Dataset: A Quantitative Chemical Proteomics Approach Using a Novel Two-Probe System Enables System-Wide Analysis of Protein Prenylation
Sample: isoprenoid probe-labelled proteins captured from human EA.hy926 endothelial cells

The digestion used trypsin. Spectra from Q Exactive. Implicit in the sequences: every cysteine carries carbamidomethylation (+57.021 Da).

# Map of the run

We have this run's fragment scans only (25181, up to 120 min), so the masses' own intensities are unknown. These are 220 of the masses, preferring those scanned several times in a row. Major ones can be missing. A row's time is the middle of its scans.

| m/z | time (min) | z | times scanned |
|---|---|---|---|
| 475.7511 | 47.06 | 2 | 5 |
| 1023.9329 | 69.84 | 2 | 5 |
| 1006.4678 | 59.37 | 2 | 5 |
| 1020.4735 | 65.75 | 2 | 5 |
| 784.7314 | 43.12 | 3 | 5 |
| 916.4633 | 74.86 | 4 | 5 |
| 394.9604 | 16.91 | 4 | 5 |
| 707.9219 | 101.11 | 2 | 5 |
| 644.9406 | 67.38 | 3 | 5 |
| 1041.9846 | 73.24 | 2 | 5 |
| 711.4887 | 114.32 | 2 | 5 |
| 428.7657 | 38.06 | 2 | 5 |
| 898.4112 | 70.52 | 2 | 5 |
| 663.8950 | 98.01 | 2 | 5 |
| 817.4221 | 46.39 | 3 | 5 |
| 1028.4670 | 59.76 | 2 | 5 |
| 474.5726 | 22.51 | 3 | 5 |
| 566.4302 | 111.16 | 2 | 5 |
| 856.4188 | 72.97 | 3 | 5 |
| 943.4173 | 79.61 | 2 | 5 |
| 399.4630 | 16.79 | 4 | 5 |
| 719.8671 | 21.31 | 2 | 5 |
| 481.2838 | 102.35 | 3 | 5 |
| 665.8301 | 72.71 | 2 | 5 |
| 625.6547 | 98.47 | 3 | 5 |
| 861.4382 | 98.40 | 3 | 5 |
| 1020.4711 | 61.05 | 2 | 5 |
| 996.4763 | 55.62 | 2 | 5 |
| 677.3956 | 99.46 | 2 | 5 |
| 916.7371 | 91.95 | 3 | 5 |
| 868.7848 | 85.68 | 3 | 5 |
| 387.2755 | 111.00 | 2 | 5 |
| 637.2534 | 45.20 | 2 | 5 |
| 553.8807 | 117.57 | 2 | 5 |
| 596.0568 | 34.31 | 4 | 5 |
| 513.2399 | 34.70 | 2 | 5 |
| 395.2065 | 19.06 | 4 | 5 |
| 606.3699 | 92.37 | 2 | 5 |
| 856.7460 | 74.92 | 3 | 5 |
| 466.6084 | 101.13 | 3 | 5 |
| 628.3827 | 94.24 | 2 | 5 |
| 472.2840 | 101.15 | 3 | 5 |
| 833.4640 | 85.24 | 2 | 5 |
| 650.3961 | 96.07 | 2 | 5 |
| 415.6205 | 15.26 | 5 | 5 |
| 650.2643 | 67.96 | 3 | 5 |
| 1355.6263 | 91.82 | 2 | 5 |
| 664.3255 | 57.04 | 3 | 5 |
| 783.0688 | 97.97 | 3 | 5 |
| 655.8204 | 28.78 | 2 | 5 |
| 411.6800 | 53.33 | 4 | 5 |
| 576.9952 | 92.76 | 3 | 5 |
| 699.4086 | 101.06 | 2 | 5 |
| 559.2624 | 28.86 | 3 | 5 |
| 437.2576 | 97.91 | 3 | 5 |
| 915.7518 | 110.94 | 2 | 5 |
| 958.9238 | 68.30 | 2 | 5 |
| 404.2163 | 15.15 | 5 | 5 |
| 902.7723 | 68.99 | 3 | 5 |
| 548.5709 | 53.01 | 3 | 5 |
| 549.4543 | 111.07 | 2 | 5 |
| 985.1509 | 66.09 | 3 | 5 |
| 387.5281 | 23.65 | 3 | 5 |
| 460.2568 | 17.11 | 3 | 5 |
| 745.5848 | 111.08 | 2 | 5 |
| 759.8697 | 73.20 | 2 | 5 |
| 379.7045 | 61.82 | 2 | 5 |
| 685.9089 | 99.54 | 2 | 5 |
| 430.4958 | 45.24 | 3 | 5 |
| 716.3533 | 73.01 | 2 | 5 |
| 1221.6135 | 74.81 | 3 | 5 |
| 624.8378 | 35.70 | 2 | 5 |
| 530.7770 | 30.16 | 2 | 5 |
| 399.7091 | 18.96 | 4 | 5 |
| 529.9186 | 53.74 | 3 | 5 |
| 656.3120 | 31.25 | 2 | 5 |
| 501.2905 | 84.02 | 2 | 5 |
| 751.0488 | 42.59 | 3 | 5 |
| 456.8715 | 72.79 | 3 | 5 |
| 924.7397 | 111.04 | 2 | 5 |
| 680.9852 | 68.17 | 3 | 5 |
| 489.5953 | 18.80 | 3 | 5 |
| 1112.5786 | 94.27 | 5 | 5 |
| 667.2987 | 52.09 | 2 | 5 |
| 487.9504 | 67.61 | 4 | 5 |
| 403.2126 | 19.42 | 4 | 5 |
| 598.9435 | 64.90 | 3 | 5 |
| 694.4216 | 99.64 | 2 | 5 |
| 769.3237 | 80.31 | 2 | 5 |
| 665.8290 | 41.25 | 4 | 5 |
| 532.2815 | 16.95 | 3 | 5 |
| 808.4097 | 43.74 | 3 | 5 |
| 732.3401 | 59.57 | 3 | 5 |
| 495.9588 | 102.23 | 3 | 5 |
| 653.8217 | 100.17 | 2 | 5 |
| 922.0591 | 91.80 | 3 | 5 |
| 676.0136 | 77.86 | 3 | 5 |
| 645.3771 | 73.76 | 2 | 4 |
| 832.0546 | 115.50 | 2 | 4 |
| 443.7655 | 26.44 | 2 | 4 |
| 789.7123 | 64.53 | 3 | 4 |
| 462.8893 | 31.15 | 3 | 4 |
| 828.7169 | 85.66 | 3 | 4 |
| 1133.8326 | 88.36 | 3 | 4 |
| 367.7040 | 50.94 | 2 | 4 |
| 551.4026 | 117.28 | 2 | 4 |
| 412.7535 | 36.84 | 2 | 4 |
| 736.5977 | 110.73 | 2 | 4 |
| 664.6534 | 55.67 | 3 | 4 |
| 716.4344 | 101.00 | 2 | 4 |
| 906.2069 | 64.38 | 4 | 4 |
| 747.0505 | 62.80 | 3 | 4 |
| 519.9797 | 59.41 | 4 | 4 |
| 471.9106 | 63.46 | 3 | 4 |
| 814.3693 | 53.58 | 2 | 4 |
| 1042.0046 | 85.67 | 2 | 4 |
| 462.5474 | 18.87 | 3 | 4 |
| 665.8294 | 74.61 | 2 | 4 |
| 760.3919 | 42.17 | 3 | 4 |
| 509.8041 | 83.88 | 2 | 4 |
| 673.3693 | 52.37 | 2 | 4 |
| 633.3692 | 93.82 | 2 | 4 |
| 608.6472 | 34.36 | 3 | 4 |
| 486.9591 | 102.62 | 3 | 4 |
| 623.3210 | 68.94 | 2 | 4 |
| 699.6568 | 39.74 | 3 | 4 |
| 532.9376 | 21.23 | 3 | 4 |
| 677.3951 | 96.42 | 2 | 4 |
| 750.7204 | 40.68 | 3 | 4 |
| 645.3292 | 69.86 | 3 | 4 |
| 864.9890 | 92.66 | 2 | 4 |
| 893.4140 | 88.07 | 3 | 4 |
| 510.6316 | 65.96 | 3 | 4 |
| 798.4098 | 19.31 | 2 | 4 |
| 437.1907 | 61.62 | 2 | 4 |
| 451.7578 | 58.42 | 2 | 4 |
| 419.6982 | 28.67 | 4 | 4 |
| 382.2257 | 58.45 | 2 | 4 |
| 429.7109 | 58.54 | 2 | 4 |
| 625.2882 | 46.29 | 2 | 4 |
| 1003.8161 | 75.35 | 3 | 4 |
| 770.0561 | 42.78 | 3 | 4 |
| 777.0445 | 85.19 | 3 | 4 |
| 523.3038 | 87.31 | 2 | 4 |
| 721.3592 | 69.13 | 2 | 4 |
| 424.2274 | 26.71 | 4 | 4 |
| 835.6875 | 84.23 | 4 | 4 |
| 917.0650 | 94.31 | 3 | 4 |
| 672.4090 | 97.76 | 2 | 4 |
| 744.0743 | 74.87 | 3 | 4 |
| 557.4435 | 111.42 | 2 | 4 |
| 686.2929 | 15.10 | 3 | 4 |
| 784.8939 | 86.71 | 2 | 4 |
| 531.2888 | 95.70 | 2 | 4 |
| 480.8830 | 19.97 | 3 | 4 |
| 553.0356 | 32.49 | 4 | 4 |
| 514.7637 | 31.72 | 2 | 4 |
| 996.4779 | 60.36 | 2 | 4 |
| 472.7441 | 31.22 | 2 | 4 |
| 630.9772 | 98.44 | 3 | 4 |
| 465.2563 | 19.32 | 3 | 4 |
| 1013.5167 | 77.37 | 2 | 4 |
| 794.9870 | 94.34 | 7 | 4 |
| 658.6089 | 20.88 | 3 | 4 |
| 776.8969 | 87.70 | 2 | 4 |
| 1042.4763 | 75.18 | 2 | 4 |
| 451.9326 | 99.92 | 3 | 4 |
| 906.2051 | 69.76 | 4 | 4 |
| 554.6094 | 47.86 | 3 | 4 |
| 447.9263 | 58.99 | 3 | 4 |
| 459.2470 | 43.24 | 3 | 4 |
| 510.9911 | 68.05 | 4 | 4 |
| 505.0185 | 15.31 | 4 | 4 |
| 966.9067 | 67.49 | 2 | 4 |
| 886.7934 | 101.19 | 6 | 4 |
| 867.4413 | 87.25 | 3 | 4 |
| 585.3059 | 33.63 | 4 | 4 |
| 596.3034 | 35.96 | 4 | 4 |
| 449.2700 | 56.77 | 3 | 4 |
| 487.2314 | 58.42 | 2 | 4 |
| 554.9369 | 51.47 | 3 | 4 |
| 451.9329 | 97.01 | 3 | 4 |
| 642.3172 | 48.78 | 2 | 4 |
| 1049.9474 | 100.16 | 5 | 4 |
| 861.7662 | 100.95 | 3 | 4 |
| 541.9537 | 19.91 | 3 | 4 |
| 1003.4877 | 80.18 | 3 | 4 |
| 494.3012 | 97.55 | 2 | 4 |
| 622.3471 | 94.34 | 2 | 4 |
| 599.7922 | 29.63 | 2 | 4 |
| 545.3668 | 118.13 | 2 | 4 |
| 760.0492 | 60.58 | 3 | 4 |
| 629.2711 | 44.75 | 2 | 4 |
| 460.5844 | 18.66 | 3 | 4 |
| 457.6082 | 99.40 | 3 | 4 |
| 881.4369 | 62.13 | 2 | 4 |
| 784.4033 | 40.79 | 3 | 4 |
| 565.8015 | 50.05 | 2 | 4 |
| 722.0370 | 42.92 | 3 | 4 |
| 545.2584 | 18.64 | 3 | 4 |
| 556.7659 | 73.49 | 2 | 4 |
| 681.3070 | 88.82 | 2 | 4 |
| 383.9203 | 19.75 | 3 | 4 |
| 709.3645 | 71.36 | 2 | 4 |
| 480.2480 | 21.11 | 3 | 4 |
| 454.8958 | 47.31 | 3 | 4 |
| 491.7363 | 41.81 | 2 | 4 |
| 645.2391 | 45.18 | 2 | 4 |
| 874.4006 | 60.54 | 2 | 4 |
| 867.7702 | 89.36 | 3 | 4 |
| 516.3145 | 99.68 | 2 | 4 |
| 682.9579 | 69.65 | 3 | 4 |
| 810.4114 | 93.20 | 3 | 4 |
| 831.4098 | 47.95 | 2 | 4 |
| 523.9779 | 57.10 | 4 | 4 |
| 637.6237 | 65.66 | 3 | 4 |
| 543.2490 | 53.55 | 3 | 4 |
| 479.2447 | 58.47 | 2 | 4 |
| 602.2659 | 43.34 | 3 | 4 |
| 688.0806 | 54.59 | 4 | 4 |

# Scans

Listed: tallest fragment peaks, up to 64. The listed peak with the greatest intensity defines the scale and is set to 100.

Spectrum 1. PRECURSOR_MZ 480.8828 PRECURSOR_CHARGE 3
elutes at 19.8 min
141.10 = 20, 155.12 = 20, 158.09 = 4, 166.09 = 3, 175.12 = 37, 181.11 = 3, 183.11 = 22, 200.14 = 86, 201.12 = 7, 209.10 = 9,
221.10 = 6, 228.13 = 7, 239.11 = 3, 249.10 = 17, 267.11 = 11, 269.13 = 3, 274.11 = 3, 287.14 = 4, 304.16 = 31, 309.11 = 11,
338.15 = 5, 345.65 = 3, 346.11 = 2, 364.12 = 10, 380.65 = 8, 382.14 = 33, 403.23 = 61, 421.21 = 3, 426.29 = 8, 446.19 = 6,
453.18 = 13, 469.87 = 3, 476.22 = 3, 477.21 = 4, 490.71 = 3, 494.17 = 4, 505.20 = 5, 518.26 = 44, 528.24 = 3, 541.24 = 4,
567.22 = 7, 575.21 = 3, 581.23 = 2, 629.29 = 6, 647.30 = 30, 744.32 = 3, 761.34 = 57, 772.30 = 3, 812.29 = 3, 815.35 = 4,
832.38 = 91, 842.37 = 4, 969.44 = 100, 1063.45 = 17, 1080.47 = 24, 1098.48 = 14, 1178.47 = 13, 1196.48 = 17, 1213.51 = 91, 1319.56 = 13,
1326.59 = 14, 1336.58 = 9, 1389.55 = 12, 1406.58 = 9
Plausible peptides:
  NIDEHANEDVER, near certain, 99%
Ions assigned: y1 175.12 | y2 304.16 | y3 403.23 | y4 518.26 | y5 647.30 | y6 761.34 | y7 832.38 | y8 969.44 | y9 1098.48 | y10 1213.51 | y11 1326.59 | b2 228.13 | y1-NH3 158.09 | y2-NH3 287.14 | y5-H2O 629.29 | y6-NH3 744.32 | y7-NH3 815.35 | y8-H2O(2+) 476.22 | y9-H2O 1080.47 | y10-NH3 1196.48 | a2 200.14 | internal HA-CO 181.11 | internal HA 209.10 | internal EH-H2O 249.10 | internal EH 267.11 | internal EHA 338.15 | internal DEH-H2O 364.12 | internal DEH 382.14

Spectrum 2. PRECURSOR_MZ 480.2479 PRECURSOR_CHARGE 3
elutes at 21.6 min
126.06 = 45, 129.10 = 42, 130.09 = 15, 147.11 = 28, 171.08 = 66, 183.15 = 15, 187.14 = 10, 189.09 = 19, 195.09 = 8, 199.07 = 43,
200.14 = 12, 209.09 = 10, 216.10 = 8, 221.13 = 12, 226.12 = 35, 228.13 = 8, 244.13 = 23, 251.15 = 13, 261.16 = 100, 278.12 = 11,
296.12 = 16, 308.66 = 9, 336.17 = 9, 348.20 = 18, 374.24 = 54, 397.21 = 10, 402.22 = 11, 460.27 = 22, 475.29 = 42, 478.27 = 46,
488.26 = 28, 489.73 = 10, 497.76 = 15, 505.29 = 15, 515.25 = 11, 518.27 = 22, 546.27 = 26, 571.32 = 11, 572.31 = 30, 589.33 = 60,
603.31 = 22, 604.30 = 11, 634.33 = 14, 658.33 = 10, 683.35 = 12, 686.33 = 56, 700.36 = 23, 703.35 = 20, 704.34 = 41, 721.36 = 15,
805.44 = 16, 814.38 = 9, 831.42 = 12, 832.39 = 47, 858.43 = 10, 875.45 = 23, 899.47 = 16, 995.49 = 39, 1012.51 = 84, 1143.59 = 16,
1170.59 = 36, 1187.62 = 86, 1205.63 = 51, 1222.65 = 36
Plausible peptides:
  ESPLHGTQNTINK, near certain, 99%
Ions assigned: y1 147.11 | y2 261.16 | y3 374.24 | y4 475.29 | y5 589.33 | y8 875.45 | y9 1012.51 | y11 1222.65 | y1-H2O 129.10 | y1-NH3 130.09 | y2-NH3 244.13 | y5-H2O 571.32 | y5-NH3 572.31 | y6-NH3 700.36 | y8-NH3 858.43 | y9-NH3 995.49 | y9-H2O(2+) 497.76 | y11-NH3 1205.63 | b2-H2O 199.07 | b3-H2O 296.12 | b5-H2O 546.27 | b7-H2O 704.34 | b8-H2O 832.39 | a2 189.09 | internal HG 195.09 | internal IN-CO 200.14 | internal NT 216.10 | internal IN 228.13 | internal LH 251.15 | internal PLH 348.20 | internal PLHGTQ 634.33

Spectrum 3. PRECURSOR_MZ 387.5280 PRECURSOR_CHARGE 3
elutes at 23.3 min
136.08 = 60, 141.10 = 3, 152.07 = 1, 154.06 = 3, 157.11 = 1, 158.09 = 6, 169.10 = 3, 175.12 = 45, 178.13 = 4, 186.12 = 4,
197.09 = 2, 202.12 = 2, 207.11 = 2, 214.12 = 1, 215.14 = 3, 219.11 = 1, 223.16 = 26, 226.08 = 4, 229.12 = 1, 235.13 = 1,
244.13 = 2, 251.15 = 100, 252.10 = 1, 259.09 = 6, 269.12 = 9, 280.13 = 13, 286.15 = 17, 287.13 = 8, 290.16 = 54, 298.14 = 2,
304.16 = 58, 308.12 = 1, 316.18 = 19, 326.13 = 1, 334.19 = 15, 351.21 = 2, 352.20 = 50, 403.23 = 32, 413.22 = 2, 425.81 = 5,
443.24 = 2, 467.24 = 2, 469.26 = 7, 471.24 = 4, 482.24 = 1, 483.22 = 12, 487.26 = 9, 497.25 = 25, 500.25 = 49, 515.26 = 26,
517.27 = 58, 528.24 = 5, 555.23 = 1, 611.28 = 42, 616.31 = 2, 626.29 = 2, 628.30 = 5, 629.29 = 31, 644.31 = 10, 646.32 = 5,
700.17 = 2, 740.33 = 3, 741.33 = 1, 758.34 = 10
Plausible peptides:
  HLTYENVER, near certain, 99%
Ions assigned: y1 175.12 | y2 304.16 | y3 403.23 | y3(2+) 202.12 | y4 517.27 | y5 646.32 | b2 251.15 | b3 352.20 | b4 515.26 | b5 644.31 | b6 758.34 | y1-H2O 157.11 | y1-NH3 158.09 | y2-H2O 286.15 | y2-NH3 287.13 | y4-NH3 500.25 | y5-H2O 628.30 | y5-NH3 629.29 | b3-H2O 334.19 | b4-H2O 497.25 | b5-H2O 626.29 | b6-H2O 740.33 | b6-NH3 741.33 | a2 223.16 | a5 616.31 | internal NV-CO 186.12 | internal NV 214.12 | internal LT 215.14 | internal VE 229.12 | imm(Y) 136.08

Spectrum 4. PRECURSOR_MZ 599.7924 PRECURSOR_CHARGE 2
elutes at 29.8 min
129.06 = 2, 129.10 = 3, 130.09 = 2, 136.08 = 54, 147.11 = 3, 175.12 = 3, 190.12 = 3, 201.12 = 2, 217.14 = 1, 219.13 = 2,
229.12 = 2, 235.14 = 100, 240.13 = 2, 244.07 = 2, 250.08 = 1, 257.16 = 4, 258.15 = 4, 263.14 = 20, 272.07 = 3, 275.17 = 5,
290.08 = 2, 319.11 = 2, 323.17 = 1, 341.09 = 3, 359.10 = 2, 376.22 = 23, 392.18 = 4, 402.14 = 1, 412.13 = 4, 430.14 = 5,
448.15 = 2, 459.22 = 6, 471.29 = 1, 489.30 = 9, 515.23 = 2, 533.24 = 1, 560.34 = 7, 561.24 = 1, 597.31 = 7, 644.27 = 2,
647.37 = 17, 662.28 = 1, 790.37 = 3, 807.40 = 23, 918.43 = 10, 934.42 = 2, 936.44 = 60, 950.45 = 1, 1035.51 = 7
Plausible peptides:
  YVECSALTQK, near certain, 99%
Ions assigned: y1 147.11 | y2 275.17 | y3 376.22 | y4 489.30 | y5 560.34 | y6 647.37 | y7 807.40 | y8 936.44 | y9 1035.51 | b2 263.14 | b3 392.18 | y1-H2O 129.10 | y1-NH3 130.09 | y2-H2O 257.16 | y2-NH3 258.15 | y4-H2O 471.29 | y7-NH3 790.37 | y8-H2O 918.43 | a2 235.14 | internal VE-CO 201.12 | internal VE 229.12 | internal EC-H2O 272.07 | internal EC 290.08 | internal CSA 319.11 | internal ECSA 448.15 | imm(Y) 136.08

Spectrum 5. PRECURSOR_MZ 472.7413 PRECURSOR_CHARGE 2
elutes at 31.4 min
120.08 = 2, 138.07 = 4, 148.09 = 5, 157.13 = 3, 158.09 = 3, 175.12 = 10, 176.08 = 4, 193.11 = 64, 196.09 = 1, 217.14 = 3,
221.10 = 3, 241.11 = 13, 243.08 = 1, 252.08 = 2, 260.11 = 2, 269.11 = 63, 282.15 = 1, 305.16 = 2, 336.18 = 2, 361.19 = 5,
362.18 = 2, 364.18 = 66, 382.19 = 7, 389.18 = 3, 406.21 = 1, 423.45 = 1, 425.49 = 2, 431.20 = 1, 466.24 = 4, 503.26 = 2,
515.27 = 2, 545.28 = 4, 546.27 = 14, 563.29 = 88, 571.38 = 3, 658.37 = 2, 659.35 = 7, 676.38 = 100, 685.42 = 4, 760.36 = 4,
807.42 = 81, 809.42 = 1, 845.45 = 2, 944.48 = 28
Plausible peptides:
  HMLPSGFR, near certain, 99%
Ions assigned: y1 175.12 | y4 466.24 | y5 563.29 | y5(2+) 282.15 | y6 676.38 | y7 807.42 | b2 269.11 | b3 382.19 | y1-NH3 158.09 | y2-NH3 305.16 | y3-NH3 362.18 | y5-H2O 545.28 | y5-NH3 546.27 | y6-H2O 658.37 | y6-NH3 659.35 | b3-H2O 364.18 | a2 241.11 | parent 944.48 | internal PSGF 389.18 | imm(F) 120.08

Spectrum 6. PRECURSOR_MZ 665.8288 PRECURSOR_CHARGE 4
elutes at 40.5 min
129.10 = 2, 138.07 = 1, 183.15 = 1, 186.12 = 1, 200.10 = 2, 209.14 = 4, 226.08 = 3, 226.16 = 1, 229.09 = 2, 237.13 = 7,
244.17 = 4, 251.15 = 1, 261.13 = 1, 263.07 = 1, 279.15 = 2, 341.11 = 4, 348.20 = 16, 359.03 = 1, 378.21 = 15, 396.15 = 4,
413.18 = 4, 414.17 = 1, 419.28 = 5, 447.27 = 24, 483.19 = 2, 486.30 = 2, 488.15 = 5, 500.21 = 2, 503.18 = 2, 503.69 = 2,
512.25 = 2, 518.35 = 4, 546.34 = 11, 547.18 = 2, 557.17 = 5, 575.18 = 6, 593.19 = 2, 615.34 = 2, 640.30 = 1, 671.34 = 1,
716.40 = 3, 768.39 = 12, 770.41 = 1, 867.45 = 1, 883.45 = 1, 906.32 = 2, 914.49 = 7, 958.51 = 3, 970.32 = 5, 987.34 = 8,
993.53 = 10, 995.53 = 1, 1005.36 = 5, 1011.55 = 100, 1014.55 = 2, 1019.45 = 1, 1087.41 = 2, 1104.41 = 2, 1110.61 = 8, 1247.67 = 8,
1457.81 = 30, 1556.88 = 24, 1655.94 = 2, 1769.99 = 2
Plausible peptides:
  ENDM[Oxidation]SPSNNVVPIHVPPTTENKPK, near certain, 99%
Ions assigned: y2 244.17 | y4 486.30 | y5 615.34 | y6 716.40 | y8 914.49 | y9 1011.55 | y10 1110.61 | y11 1247.67 | y13 1457.81 | y14 1556.88 | y15 1655.94 | y16 1769.99 | b5 593.19 | b9 1005.36 | y1-H2O 129.10 | y2-H2O 226.16 | y9-H2O 993.53 | b2-H2O 226.08 | b3-H2O 341.11 | b4-H2O 488.15 | b5-H2O 575.18 | b9-H2O 987.34 | b10-NH3 1087.41 | internal HV-CO 209.14 | internal NN 229.09 | internal HV 237.13 | internal IH 251.15 | internal DM[Oxidation] 263.07 | internal PIH 348.20 | internal PSNN 413.18 | internal VPIH 447.27 | internal PSNNV 512.25 | internal PPTTEN 640.30 | internal PTTENK 671.34

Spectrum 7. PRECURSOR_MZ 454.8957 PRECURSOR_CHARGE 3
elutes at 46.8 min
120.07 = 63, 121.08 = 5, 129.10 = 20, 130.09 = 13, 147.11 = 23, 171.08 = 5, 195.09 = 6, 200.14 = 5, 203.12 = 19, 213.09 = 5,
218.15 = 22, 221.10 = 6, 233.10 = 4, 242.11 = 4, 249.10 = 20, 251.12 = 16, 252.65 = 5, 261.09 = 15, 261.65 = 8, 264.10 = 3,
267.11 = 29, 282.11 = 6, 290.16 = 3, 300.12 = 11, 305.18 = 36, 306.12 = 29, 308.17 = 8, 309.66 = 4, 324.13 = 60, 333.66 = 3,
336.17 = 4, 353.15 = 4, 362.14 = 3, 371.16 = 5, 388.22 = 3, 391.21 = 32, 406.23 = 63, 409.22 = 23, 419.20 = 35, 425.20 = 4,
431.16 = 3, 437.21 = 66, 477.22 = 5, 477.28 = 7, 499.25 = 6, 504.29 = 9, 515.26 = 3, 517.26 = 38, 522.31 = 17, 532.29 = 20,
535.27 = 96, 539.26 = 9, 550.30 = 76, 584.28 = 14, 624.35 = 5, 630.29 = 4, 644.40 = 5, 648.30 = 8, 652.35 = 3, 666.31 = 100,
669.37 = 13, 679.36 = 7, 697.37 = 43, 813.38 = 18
Plausible peptides:
  EHGLIFMETSAK, near certain, 99%
Ions assigned: y1 147.11 | y2 218.15 | y3 305.18 | y4 406.23 | y5 535.27 | y6 666.31 | y6(2+) 333.66 | y7 813.38 | b2 267.11 | b3 324.13 | b4 437.21 | b5 550.30 | b6 697.37 | y1-H2O 129.10 | y1-NH3 130.09 | y2-H2O 200.14 | y4-H2O 388.22 | y5-H2O 517.26 | y6-H2O 648.30 | b2-H2O 249.10 | b3-H2O 306.12 | b4-H2O 419.20 | b5-H2O 532.29 | b6-H2O 679.36 | a4 409.22 | a5 522.31 | a6 669.37 | internal HG 195.09 | internal ME-CO 233.10 | internal ME 261.09 | internal HGL 308.17 | internal MET 362.14

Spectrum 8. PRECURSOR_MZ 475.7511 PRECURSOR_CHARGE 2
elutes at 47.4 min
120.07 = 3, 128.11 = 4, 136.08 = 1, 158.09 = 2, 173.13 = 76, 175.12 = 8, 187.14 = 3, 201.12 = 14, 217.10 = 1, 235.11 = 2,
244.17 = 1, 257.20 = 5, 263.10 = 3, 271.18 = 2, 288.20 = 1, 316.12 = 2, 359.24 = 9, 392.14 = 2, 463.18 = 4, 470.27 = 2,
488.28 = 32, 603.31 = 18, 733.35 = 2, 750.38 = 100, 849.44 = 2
Plausible peptides:
  TVFDEAIR, near certain, 99%
Ions assigned: y1 175.12 | y2 288.20 | y3 359.24 | y4 488.28 | y5 603.31 | y6 750.38 | y7 849.44 | b2 201.12 | y1-NH3 158.09 | y2-NH3 271.18 | y4-H2O 470.27 | y6-NH3 733.35 | a2 173.13 | internal FD-CO 235.11 | internal FD 263.10 | internal DEA 316.12 | internal FDE 392.14 | internal FDEA 463.18

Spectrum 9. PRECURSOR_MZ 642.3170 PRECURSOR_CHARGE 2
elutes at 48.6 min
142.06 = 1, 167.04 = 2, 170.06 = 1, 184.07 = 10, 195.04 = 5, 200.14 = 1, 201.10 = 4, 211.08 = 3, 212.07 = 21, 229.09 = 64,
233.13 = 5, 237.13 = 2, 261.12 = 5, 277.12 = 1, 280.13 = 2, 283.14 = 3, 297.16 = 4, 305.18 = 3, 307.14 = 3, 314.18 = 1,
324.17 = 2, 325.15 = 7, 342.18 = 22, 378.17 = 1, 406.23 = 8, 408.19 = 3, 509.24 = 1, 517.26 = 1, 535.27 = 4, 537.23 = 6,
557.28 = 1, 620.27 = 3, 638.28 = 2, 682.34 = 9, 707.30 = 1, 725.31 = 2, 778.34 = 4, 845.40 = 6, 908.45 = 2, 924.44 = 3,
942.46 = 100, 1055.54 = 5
Plausible peptides:
  NNIPYFETSAK, near certain, 99%
Ions assigned: y3 305.18 | y4 406.23 | y5 535.27 | y6 682.34 | y7 845.40 | y8 942.46 | y9 1055.54 | b2 229.09 | b3 342.18 | y2-H2O 200.14 | y5-H2O 517.26 | y8-H2O 924.44 | b2-H2O 211.08 | b2-NH3 212.07 | b3-H2O 324.17 | b3-NH3 325.15 | a2 201.10 | a3 314.18 | internal PY-CO 233.13 | internal PY 261.12 | internal FE 277.12 | internal FET 378.17 | internal PYF 408.19 | internal PYFE 537.23 | internal PYFET 638.28 | internal PYFETS 725.31

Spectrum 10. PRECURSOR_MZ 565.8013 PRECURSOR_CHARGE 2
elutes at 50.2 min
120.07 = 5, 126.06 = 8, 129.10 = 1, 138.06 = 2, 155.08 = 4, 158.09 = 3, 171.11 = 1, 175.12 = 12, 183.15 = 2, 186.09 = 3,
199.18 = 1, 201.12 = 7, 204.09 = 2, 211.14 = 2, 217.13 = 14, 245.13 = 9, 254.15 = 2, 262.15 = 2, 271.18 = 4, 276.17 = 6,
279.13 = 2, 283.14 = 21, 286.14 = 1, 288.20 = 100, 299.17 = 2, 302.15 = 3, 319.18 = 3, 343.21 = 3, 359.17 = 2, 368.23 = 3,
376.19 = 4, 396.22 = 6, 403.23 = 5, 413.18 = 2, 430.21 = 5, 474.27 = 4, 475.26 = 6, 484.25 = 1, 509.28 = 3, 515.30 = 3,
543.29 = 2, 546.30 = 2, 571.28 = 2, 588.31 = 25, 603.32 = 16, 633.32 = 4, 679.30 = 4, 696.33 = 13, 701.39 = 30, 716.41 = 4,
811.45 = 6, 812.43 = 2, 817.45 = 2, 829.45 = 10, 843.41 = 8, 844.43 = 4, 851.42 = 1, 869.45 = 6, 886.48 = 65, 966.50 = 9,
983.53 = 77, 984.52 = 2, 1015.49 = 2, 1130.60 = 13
Plausible peptides:
  FPGQLNADLR, near certain, 99%
Ions assigned: y1 175.12 | y2 288.20 | y3 403.23 | y4 474.27 | y5 588.31 | y6 701.39 | y7 829.45 | y8 886.48 | y9 983.53 | b2 245.13 | b3 302.15 | b4 430.21 | b5 543.29 | b8 843.41 | y1-NH3 158.09 | y2-NH3 271.18 | y5-NH3 571.28 | y7-H2O 811.45 | y7-NH3 812.43 | y8-NH3 869.45 | y9-NH3 966.50 | b4-NH3 413.18 | a2 217.13 | a5 515.30 | parent 1130.60 | internal PG 155.08 | internal GQ 186.09 | internal PGQ 283.14 | internal GQL 299.17 | internal PGQL 396.22

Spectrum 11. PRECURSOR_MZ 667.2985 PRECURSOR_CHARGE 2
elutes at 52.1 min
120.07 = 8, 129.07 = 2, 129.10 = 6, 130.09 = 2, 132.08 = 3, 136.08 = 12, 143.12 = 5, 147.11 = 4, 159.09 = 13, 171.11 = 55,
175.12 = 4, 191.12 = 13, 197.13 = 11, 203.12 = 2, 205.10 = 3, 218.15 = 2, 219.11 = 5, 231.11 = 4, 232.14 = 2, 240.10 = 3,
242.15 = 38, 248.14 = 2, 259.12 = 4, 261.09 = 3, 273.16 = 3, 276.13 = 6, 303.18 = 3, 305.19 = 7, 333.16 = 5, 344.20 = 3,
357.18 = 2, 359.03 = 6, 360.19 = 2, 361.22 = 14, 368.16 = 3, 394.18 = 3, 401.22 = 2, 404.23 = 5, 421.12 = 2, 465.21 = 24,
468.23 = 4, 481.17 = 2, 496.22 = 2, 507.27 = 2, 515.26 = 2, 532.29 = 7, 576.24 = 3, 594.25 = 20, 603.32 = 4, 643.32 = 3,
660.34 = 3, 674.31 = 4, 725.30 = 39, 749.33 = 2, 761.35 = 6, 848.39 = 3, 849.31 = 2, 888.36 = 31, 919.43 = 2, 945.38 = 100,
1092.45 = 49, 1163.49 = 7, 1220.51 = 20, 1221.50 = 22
Plausible peptides:
  IGAFGYMECSAK, near certain, 99%
Ions assigned: y1 147.11 | y2 218.15 | y3 305.19 | y4 465.21 | y5 594.25 | y6 725.30 | y7 888.36 | y8 945.38 | y9 1092.45 | y10 1163.49 | y11 1220.51 | b2 171.11 | b3 242.15 | y1-H2O 129.10 | y1-NH3 130.09 | y5-H2O 576.24 | a2 143.12 | internal GA 129.07 | internal AF-CO 191.12 | internal FG 205.10 | internal AF 219.11 | internal ME 261.09 | internal GAF 276.13 | internal GAFG 333.16 | internal FGY 368.16 | internal MEC 421.12 | internal GYME 481.17 | imm(Y) 136.08 | y11 iso1 1221.50

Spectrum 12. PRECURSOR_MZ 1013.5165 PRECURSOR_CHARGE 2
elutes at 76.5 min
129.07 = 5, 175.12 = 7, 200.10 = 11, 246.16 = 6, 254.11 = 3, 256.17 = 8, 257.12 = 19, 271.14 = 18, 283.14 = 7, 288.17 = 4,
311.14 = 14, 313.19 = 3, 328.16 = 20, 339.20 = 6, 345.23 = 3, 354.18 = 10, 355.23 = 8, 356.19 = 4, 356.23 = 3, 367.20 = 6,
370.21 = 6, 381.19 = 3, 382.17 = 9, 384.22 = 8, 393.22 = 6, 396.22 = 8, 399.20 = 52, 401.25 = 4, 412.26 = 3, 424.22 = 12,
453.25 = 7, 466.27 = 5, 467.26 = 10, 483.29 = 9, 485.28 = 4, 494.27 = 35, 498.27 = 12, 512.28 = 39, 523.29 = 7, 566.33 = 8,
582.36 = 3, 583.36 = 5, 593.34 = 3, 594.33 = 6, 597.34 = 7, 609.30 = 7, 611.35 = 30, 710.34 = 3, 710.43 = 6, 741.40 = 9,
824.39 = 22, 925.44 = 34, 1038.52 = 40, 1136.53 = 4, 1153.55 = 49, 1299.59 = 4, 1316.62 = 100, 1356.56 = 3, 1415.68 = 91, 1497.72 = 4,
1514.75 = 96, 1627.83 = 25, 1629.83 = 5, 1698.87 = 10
Plausible peptides:
  GAQAAIVVYDITNTDTFAR, near certain, 99%
Ions assigned: y1 175.12 | y2 246.16 | y3 393.22 | y4 494.27 | y5 609.30 | y7 824.39 | y8 925.44 | y9 1038.52 | y10 1153.55 | y11 1316.62 | y12 1415.68 | y13 1514.75 | y14 1627.83 | y15 1698.87 | b2 129.07 | b3 257.12 | b4 328.16 | b5 399.20 | b6 512.28 | b7 611.35 | b8 710.43 | y10-NH3 1136.53 | y11-NH3 1299.59 | y13-NH3 1497.72 | b4-NH3 311.14 | b5-H2O 381.19 | b5-NH3 382.17 | b7-H2O 593.34 | b7-NH3 594.33 | a7 583.36 | internal AQ 200.10 | internal AAI 256.17 | internal AQA 271.14 | internal AAIV 355.23 | internal QAAI 384.22

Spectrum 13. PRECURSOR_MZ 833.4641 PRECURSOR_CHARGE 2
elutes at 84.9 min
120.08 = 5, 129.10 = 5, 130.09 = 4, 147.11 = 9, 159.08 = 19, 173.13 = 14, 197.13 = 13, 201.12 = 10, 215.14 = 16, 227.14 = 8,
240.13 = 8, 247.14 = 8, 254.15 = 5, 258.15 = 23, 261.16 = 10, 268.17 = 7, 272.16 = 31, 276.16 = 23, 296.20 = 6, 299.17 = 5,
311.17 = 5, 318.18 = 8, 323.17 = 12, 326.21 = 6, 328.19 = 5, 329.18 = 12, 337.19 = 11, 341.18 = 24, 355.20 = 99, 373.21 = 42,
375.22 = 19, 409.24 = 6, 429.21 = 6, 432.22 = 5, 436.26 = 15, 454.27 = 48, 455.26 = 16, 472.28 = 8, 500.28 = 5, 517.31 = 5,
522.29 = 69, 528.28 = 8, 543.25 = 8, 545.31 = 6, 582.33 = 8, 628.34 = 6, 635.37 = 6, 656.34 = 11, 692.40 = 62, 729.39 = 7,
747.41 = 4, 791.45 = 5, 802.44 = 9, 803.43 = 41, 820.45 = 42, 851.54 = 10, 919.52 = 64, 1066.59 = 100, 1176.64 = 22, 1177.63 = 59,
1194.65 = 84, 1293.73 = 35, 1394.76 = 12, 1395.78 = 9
Plausible peptides:
  SALTVQFVQGIFVEK, near certain, 99%
Ions assigned: y1 147.11 | y2 276.16 | y4 522.29 | y5 635.37 | y6 692.40 | y7 820.45 | y8 919.52 | y9 1066.59 | y10 1194.65 | y11 1293.73 | y12 1394.76 | b2 159.08 | b3 272.16 | b4 373.21 | b5 472.28 | b7 747.41 | y1-H2O 129.10 | y1-NH3 130.09 | y2-H2O 258.15 | y7-H2O 802.44 | y7-NH3 803.43 | y10-H2O 1176.64 | y10-NH3 1177.63 | b3-H2O 254.15 | b4-H2O 355.20 | b5-H2O 454.27 | b6-H2O 582.33 | b7-H2O 729.39 | internal TV-CO 173.13 | internal LT-H2O 197.13 | internal TV 201.12 | internal LT 215.14 | internal FV 247.14 | internal QGI 299.17 | internal TVQ-H2O 311.17 | internal GIF 318.18 | internal TVQ 329.18 | internal FVQG 432.22 | imm(F) 120.08

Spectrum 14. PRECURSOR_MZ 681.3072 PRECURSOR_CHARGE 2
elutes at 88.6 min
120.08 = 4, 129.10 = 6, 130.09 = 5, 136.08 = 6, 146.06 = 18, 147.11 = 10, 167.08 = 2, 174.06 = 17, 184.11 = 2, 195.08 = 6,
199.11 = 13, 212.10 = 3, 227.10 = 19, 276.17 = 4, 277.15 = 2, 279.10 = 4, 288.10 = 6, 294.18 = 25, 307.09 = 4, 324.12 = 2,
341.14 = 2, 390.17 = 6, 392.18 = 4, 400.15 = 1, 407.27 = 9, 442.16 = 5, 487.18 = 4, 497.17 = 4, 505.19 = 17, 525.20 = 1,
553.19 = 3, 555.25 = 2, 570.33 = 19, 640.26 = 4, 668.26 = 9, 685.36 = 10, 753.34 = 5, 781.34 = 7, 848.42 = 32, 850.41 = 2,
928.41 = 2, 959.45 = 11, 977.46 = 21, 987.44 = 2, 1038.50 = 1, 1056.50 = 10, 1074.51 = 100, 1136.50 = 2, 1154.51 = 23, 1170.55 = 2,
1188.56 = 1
Plausible peptides:
  [Acetyl]-MNPEYDYLFK, near certain, 99%
Ions assigned: y1 147.11 | y2 294.18 | y3 407.27 | y4 570.33 | y5 685.36 | y6 848.42 | y7 977.46 | y8 1074.51 | y9 1188.56 | b1 174.06 | b2 288.10 | y1-H2O 129.10 | y1-NH3 130.09 | y2-H2O 276.17 | y2-NH3 277.15 | y7-H2O 959.45 | y8-H2O 1056.50 | y9-H2O 1170.55 | b4-NH3 497.17 | a1 146.06 | internal NP-CO 184.11 | internal PE-CO 199.11 | internal NP 212.10 | internal PE 227.10 | internal YD 279.10 | internal NPE 341.14 | internal PEY 390.17 | internal DYL 392.18 | internal YDY 442.16 | internal PEYD 505.19 | internal YDYL 555.25 | internal PEYDY 668.26 | internal PEYDYL 781.34 | imm(F) 120.08 | imm(Y) 136.08

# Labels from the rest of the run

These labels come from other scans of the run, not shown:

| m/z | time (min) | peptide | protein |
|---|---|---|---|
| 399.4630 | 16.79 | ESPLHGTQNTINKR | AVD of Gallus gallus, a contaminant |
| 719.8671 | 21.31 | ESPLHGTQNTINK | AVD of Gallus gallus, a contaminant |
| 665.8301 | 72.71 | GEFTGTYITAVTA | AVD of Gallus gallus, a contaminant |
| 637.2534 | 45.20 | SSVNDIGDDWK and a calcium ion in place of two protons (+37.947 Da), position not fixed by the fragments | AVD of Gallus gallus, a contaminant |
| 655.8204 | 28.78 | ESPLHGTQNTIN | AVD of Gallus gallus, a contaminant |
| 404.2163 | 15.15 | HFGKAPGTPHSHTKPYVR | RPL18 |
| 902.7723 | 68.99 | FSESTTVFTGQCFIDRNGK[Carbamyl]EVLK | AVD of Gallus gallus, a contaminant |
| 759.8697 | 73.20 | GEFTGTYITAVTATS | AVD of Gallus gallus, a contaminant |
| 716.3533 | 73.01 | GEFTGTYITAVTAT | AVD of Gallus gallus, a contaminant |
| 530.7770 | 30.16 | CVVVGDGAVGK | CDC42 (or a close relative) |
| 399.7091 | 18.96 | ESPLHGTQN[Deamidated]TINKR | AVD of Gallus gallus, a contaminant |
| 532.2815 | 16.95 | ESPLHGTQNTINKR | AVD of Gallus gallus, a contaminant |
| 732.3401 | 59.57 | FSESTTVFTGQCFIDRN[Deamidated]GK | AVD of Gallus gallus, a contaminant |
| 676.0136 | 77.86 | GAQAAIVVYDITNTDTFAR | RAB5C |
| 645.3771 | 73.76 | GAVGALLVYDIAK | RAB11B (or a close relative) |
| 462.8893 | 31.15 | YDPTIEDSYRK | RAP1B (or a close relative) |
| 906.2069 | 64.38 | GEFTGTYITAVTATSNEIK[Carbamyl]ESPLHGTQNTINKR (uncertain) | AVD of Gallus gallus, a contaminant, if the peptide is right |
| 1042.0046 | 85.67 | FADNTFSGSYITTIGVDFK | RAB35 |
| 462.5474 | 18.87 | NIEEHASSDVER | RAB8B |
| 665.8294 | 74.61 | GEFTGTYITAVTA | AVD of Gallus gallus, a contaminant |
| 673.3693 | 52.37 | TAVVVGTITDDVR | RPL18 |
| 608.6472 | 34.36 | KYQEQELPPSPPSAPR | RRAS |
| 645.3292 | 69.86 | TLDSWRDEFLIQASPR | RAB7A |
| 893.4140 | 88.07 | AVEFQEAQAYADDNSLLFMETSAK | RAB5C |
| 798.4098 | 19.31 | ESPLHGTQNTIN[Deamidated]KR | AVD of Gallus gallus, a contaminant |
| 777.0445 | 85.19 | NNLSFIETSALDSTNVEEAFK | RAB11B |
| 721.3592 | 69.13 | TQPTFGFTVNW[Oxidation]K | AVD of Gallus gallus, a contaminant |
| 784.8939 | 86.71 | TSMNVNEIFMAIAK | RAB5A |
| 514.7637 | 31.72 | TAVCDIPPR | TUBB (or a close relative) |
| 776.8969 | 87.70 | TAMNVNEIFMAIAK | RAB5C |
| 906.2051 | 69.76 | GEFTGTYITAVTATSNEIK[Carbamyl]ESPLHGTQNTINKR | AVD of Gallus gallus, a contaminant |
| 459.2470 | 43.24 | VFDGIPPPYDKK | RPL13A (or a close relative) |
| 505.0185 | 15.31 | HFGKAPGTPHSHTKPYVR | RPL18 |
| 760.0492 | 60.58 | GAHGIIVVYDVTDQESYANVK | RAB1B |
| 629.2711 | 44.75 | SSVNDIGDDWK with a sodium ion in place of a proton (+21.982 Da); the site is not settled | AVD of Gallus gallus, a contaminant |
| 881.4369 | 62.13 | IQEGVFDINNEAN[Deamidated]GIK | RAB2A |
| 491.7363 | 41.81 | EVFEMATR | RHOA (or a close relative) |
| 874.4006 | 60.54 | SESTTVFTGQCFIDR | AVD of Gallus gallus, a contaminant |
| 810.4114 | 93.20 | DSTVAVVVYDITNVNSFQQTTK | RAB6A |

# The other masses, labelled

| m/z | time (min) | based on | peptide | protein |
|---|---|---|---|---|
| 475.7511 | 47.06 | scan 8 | TVFDEAIR | RAC1 (or a close relative) |
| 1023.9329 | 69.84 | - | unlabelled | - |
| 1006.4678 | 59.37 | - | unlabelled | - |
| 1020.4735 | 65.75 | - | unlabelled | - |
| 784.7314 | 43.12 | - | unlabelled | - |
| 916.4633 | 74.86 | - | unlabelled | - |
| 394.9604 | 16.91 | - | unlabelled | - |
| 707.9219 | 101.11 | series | likely an ethoxylated polymer, one of a series with steps of C2H4O | - |
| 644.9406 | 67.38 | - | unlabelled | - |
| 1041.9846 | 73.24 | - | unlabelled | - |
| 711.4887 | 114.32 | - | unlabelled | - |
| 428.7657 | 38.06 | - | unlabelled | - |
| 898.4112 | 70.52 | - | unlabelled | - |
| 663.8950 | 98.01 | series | likely an ethoxylated polymer, one of a series with steps of C2H4O | - |
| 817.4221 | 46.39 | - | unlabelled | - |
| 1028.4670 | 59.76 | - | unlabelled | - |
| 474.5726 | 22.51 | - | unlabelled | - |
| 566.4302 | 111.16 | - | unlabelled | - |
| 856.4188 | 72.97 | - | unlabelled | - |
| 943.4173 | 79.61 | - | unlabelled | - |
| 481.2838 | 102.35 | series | likely an ethoxylated polymer, one of a series with steps of C2H4O | - |
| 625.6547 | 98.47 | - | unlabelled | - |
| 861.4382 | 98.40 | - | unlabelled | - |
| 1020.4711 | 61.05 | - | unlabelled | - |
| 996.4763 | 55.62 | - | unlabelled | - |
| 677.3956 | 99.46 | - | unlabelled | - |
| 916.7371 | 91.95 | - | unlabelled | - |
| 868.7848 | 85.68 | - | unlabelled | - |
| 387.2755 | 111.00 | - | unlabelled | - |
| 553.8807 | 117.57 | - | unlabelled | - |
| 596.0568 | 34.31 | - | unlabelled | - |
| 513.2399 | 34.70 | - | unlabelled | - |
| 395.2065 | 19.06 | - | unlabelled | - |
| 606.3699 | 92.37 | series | likely an ethoxylated polymer, one of a series with steps of C2H4O | - |
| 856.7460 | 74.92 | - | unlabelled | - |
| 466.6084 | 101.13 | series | likely an ethoxylated polymer, one of a series with steps of C2H4O | - |
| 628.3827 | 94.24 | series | likely an ethoxylated polymer, one of a series with steps of C2H4O | - |
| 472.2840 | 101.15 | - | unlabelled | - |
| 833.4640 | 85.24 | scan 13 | SALTVQFVQGIFVEK | RAP1B (or a close relative) |
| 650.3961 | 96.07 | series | likely an ethoxylated polymer, one of a series with steps of C2H4O | - |
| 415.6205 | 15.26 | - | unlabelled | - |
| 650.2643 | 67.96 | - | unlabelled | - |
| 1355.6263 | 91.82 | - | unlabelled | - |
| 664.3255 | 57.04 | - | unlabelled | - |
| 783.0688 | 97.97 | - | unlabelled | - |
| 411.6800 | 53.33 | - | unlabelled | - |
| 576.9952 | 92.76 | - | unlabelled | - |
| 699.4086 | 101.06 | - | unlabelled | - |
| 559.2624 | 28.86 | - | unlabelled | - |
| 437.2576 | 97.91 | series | likely an ethoxylated polymer, one of a series with steps of C2H4O | - |
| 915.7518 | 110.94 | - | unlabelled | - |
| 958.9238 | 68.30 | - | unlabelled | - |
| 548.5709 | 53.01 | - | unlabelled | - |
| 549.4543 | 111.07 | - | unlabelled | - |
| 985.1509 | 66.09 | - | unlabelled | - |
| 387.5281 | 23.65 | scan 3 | HLTYENVER | RAB11B (or a close relative) |
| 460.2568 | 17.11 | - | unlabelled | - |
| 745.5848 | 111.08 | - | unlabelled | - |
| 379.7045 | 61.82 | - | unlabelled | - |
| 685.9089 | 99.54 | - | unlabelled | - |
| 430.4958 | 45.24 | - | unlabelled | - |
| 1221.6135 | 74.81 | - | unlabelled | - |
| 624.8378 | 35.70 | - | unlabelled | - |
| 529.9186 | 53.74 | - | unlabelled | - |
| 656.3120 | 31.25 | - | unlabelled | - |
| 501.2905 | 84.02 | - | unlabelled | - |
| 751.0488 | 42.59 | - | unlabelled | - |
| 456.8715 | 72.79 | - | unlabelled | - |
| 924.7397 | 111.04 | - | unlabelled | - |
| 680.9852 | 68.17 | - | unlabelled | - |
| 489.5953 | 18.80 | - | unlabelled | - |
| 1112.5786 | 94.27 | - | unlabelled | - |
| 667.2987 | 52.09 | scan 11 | IGAFGYMECSAK | RHOA |
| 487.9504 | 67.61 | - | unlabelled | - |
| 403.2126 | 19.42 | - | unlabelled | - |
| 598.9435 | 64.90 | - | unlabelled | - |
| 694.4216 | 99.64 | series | likely an ethoxylated polymer, one of a series with steps of C2H4O | - |
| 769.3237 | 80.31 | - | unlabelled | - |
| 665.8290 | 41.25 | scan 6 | ENDM[Oxidation]SPSNNVVPIHVPPTTENKPK | RAB11A |
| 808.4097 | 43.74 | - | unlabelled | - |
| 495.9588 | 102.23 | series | likely an ethoxylated polymer, one of a series with steps of C2H4O | - |
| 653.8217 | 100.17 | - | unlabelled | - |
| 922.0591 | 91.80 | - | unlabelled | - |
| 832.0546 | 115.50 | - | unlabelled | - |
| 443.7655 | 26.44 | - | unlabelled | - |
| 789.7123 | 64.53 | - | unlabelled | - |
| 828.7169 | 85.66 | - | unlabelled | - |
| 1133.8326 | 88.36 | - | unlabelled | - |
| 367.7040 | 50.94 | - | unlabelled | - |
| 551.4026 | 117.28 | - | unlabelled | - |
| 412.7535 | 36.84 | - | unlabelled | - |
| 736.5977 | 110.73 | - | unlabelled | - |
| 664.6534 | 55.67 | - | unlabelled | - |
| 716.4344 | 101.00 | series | likely an ethoxylated polymer, one of a series with steps of C2H4O | - |
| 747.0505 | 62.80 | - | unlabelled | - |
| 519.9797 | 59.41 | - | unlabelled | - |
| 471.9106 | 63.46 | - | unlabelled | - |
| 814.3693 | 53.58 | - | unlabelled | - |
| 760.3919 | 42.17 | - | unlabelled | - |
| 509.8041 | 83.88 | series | likely an ethoxylated polymer, one of a series with steps of C2H4O | - |
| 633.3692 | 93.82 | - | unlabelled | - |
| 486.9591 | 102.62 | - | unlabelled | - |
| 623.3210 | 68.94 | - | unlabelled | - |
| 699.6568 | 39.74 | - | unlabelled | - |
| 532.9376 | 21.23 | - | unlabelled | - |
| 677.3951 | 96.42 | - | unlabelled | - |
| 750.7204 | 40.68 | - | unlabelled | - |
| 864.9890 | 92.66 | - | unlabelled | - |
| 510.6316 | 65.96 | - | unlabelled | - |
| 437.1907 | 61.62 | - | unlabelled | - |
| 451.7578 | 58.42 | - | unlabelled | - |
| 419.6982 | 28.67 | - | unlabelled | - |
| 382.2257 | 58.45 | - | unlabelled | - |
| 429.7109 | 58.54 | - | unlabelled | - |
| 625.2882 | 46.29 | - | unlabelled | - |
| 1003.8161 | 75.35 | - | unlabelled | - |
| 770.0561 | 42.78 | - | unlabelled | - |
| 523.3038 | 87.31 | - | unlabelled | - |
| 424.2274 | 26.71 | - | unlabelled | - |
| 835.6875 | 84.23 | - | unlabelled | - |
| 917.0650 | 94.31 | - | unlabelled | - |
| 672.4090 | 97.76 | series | likely an ethoxylated polymer, one of a series with steps of C2H4O | - |
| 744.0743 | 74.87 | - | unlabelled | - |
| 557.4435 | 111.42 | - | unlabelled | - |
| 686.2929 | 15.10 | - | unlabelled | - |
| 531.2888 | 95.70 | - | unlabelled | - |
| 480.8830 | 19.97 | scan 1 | NIDEHANEDVER | RAB10 |
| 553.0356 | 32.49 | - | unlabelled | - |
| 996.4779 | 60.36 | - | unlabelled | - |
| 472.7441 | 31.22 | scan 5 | HMLPSGFR | RPL32 |
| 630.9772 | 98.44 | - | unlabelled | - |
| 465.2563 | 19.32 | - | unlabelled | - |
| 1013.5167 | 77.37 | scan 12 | GAQAAIVVYDITNTDTFAR | RAB5C |
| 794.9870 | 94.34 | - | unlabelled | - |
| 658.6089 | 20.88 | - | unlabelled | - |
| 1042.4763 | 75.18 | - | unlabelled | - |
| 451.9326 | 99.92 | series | likely an ethoxylated polymer, one of a series with steps of C2H4O | - |
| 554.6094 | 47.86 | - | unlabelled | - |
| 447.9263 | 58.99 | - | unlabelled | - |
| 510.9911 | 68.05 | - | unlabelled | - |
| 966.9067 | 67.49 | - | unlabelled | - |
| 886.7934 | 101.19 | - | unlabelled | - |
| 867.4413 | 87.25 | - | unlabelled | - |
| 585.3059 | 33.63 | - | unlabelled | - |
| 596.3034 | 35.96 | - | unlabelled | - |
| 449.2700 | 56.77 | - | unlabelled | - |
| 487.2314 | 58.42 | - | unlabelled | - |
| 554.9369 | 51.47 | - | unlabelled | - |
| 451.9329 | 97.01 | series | likely an ethoxylated polymer, one of a series with steps of C2H4O | - |
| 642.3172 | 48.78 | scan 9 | NNIPYFETSAK | RAB7A |
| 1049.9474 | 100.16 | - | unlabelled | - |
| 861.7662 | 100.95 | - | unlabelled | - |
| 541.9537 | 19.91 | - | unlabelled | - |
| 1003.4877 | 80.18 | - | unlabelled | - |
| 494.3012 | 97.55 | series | likely an ethoxylated polymer, one of a series with steps of C2H4O | - |
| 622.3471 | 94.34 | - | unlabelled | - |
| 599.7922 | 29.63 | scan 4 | YVECSALTQK | CDC42 (or a close relative) |
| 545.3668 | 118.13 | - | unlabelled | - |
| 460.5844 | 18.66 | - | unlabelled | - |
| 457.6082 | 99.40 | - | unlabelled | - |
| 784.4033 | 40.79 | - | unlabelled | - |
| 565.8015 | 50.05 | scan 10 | FPGQLNADLR | TUBB (or a close relative) |
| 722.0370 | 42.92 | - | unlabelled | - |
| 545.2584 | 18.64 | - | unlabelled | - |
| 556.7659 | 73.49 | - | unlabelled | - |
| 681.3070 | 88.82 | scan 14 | [Acetyl]-MNPEYDYLFK | RAB1B (or a close relative) |
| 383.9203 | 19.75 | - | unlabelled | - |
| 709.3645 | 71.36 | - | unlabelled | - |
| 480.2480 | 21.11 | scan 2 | ESPLHGTQNTINK | AVD of Gallus gallus, a contaminant |
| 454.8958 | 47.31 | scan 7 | EHGLIFMETSAK | RAB2A (or a close relative) |
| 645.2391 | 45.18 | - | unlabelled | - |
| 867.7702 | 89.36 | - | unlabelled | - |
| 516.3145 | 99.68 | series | likely an ethoxylated polymer, one of a series with steps of C2H4O | - |
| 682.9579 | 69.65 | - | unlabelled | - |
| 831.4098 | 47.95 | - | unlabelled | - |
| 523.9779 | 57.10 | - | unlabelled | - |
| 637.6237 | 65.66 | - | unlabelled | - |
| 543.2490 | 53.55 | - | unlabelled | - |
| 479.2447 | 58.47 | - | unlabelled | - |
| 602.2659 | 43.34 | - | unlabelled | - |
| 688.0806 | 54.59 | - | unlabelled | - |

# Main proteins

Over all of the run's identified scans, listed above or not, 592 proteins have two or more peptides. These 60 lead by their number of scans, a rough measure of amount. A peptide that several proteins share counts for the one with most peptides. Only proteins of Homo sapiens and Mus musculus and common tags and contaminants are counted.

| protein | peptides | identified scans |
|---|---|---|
| Avidin (AVD, P02701, Gallus gallus), a common contaminant | 64 | 1199 |
| Transforming protein RhoA (RHOA, P61586) | 27 | 154 |
| Ovalbumin (SERPINB14, P01012, Gallus gallus), a common contaminant | 52 | 151 |
| Serine/arginine repetitive matrix protein 2 (SRRM2, Q9UQ35) | 80 | 142 |
| Ras-related protein Rab-1B (RAB1B, Q9H0U4) | 23 | 128 |
| Keratin, type II cytoskeletal 1 (KRT1, P04264), a common contaminant | 59 | 120 |
| Cell division control protein 42 homolog (CDC42, P60953) | 36 | 117 |
| Keratin, type I cytoskeletal 10 (KRT10, P13645), a common contaminant | 46 | 102 |
| Ras-related protein Rab-7a (RAB7A, P51149) | 28 | 102 |
| Acetyl-CoA carboxylase 1 (ACACA, Q13085) | 77 | 98 |
| Plectin (PLEC, Q15149) | 90 | 94 |
| Keratin, type I cytoskeletal 9 (KRT9, P35527), a common contaminant | 41 | 87 |
| Trypsin (P00761, Sus scrofa), a common contaminant | 21 | 86 |
| Ras-related protein Rab-2A (RAB2A, P61019) | 19 | 86 |
| Ras-related protein Rab-5C (RAB5C, P51148) | 19 | 84 |
| Ras-related protein Rab-11B (RAB11B, Q15907) | 19 | 83 |
| Ras-related protein Rap-1b (RAP1B, P61224) | 20 | 81 |
| Albumin (ALB, P02769, Bos taurus), a common contaminant | 44 | 74 |
| Ras-related protein Rab-6A (RAB6A, P20340) | 18 | 70 |
| Large ribosomal subunit protein eL32 (RPL32, P62910) | 21 | 64 |
| 2',3'-cyclic-nucleotide 3'-phosphodiesterase (CNP, P09543) | 33 | 60 |
| Ras-related protein Rab-14 (RAB14, P61106) | 21 | 59 |
| Annexin A2 (ANXA2, P07355) | 24 | 56 |
| Actin, cytoplasmic 1 (ACTB, P60709) | 23 | 53 |
| Elongation factor 2 (EEF2, P13639) | 38 | 52 |
| Alpha-actinin-4 (ACTN4, O43707) | 37 | 52 |
| Ras-related C3 botulinum toxin substrate 1 (RAC1, P63000) | 18 | 50 |
| Pyruvate carboxylase, mitochondrial (PC, P11498) | 37 | 49 |
| Annexin A5 (ANXA5, P08758) | 21 | 49 |
| Keratin, type II cytoskeletal 2 epidermal (KRT2, P35908), a common contaminant | 34 | 48 |
| Ras-related protein Rab-10 (RAB10, P61026) | 15 | 48 |
| Filamin-B (FLNB, O75369) | 44 | 47 |
| Heat shock protein HSP 90-alpha (HSP90AA1, P07900) | 31 | 47 |
| Pyruvate kinase PKM (PKM, P14618) | 29 | 47 |
| Ras-related protein Rab-34 (RAB34, Q9BZG1) | 19 | 47 |
| Ras-related protein Rab-32 (RAB32, Q13637) | 18 | 45 |
| Large ribosomal subunit protein eL13 (RPL13, P26373) | 17 | 45 |
| Myosin-9 (MYH9, P35579) | 41 | 44 |
| Ras-related protein Rab-11A (RAB11A, P62491) | 3 | 43 |
| Heat shock cognate 71 kDa protein (HSPA8, P11142) | 26 | 42 |
| Lysozyme C (LYZ, P00698, Gallus gallus), a common contaminant | 19 | 42 |
| Ras-related protein Rab-21 (RAB21, Q9UL25) | 15 | 42 |
| Large ribosomal subunit protein eL18 (RPL18, Q07020) | 14 | 40 |
| Propionyl-CoA carboxylase alpha chain, mitochondrial (PCCA, P05165) | 31 | 38 |
| Ras-related protein R-Ras2 (RRAS2, P62070) | 15 | 38 |
| Rho-related GTP-binding protein RhoG (RHOG, P84095) | 14 | 38 |
| Elongation factor 1-alpha 1 (EEF1A1, P68104) (or a close relative) | 19 | 36 |
| Ras-related protein Rab-18 (RAB18, Q9NP72) | 12 | 36 |
| Clathrin heavy chain 1 (CLTC, Q00610) | 33 | 35 |
| Glyceraldehyde-3-phosphate dehydrogenase (GAPDH, P04406) | 19 | 35 |
| Ras-related protein Rab-35 (RAB35, Q15286) | 14 | 35 |
| Methylcrotonoyl-CoA carboxylase subunit alpha, mitochondrial (MCCC1, Q96RQ3) | 24 | 34 |
| Tubulin alpha-1A chain (TUBA1A, Q71U36) (or a close relative) | 18 | 34 |
| Ras-related protein Rab-3B (RAB3B, P20337) | 8 | 34 |
| Talin-1 (TLN1, Q9Y490) | 30 | 33 |
| L-lactate dehydrogenase A chain (LDHA, P00338) | 19 | 33 |
| Ras-related protein Rab-12 (RAB12, Q6IQ22) | 18 | 32 |
| Tubulin beta chain (TUBB, P07437) | 17 | 32 |
| Ras-related protein R-Ras (RRAS, P10301) | 15 | 32 |
| Ras-related protein Rap-2b (RAP2B, P61225) | 14 | 32 |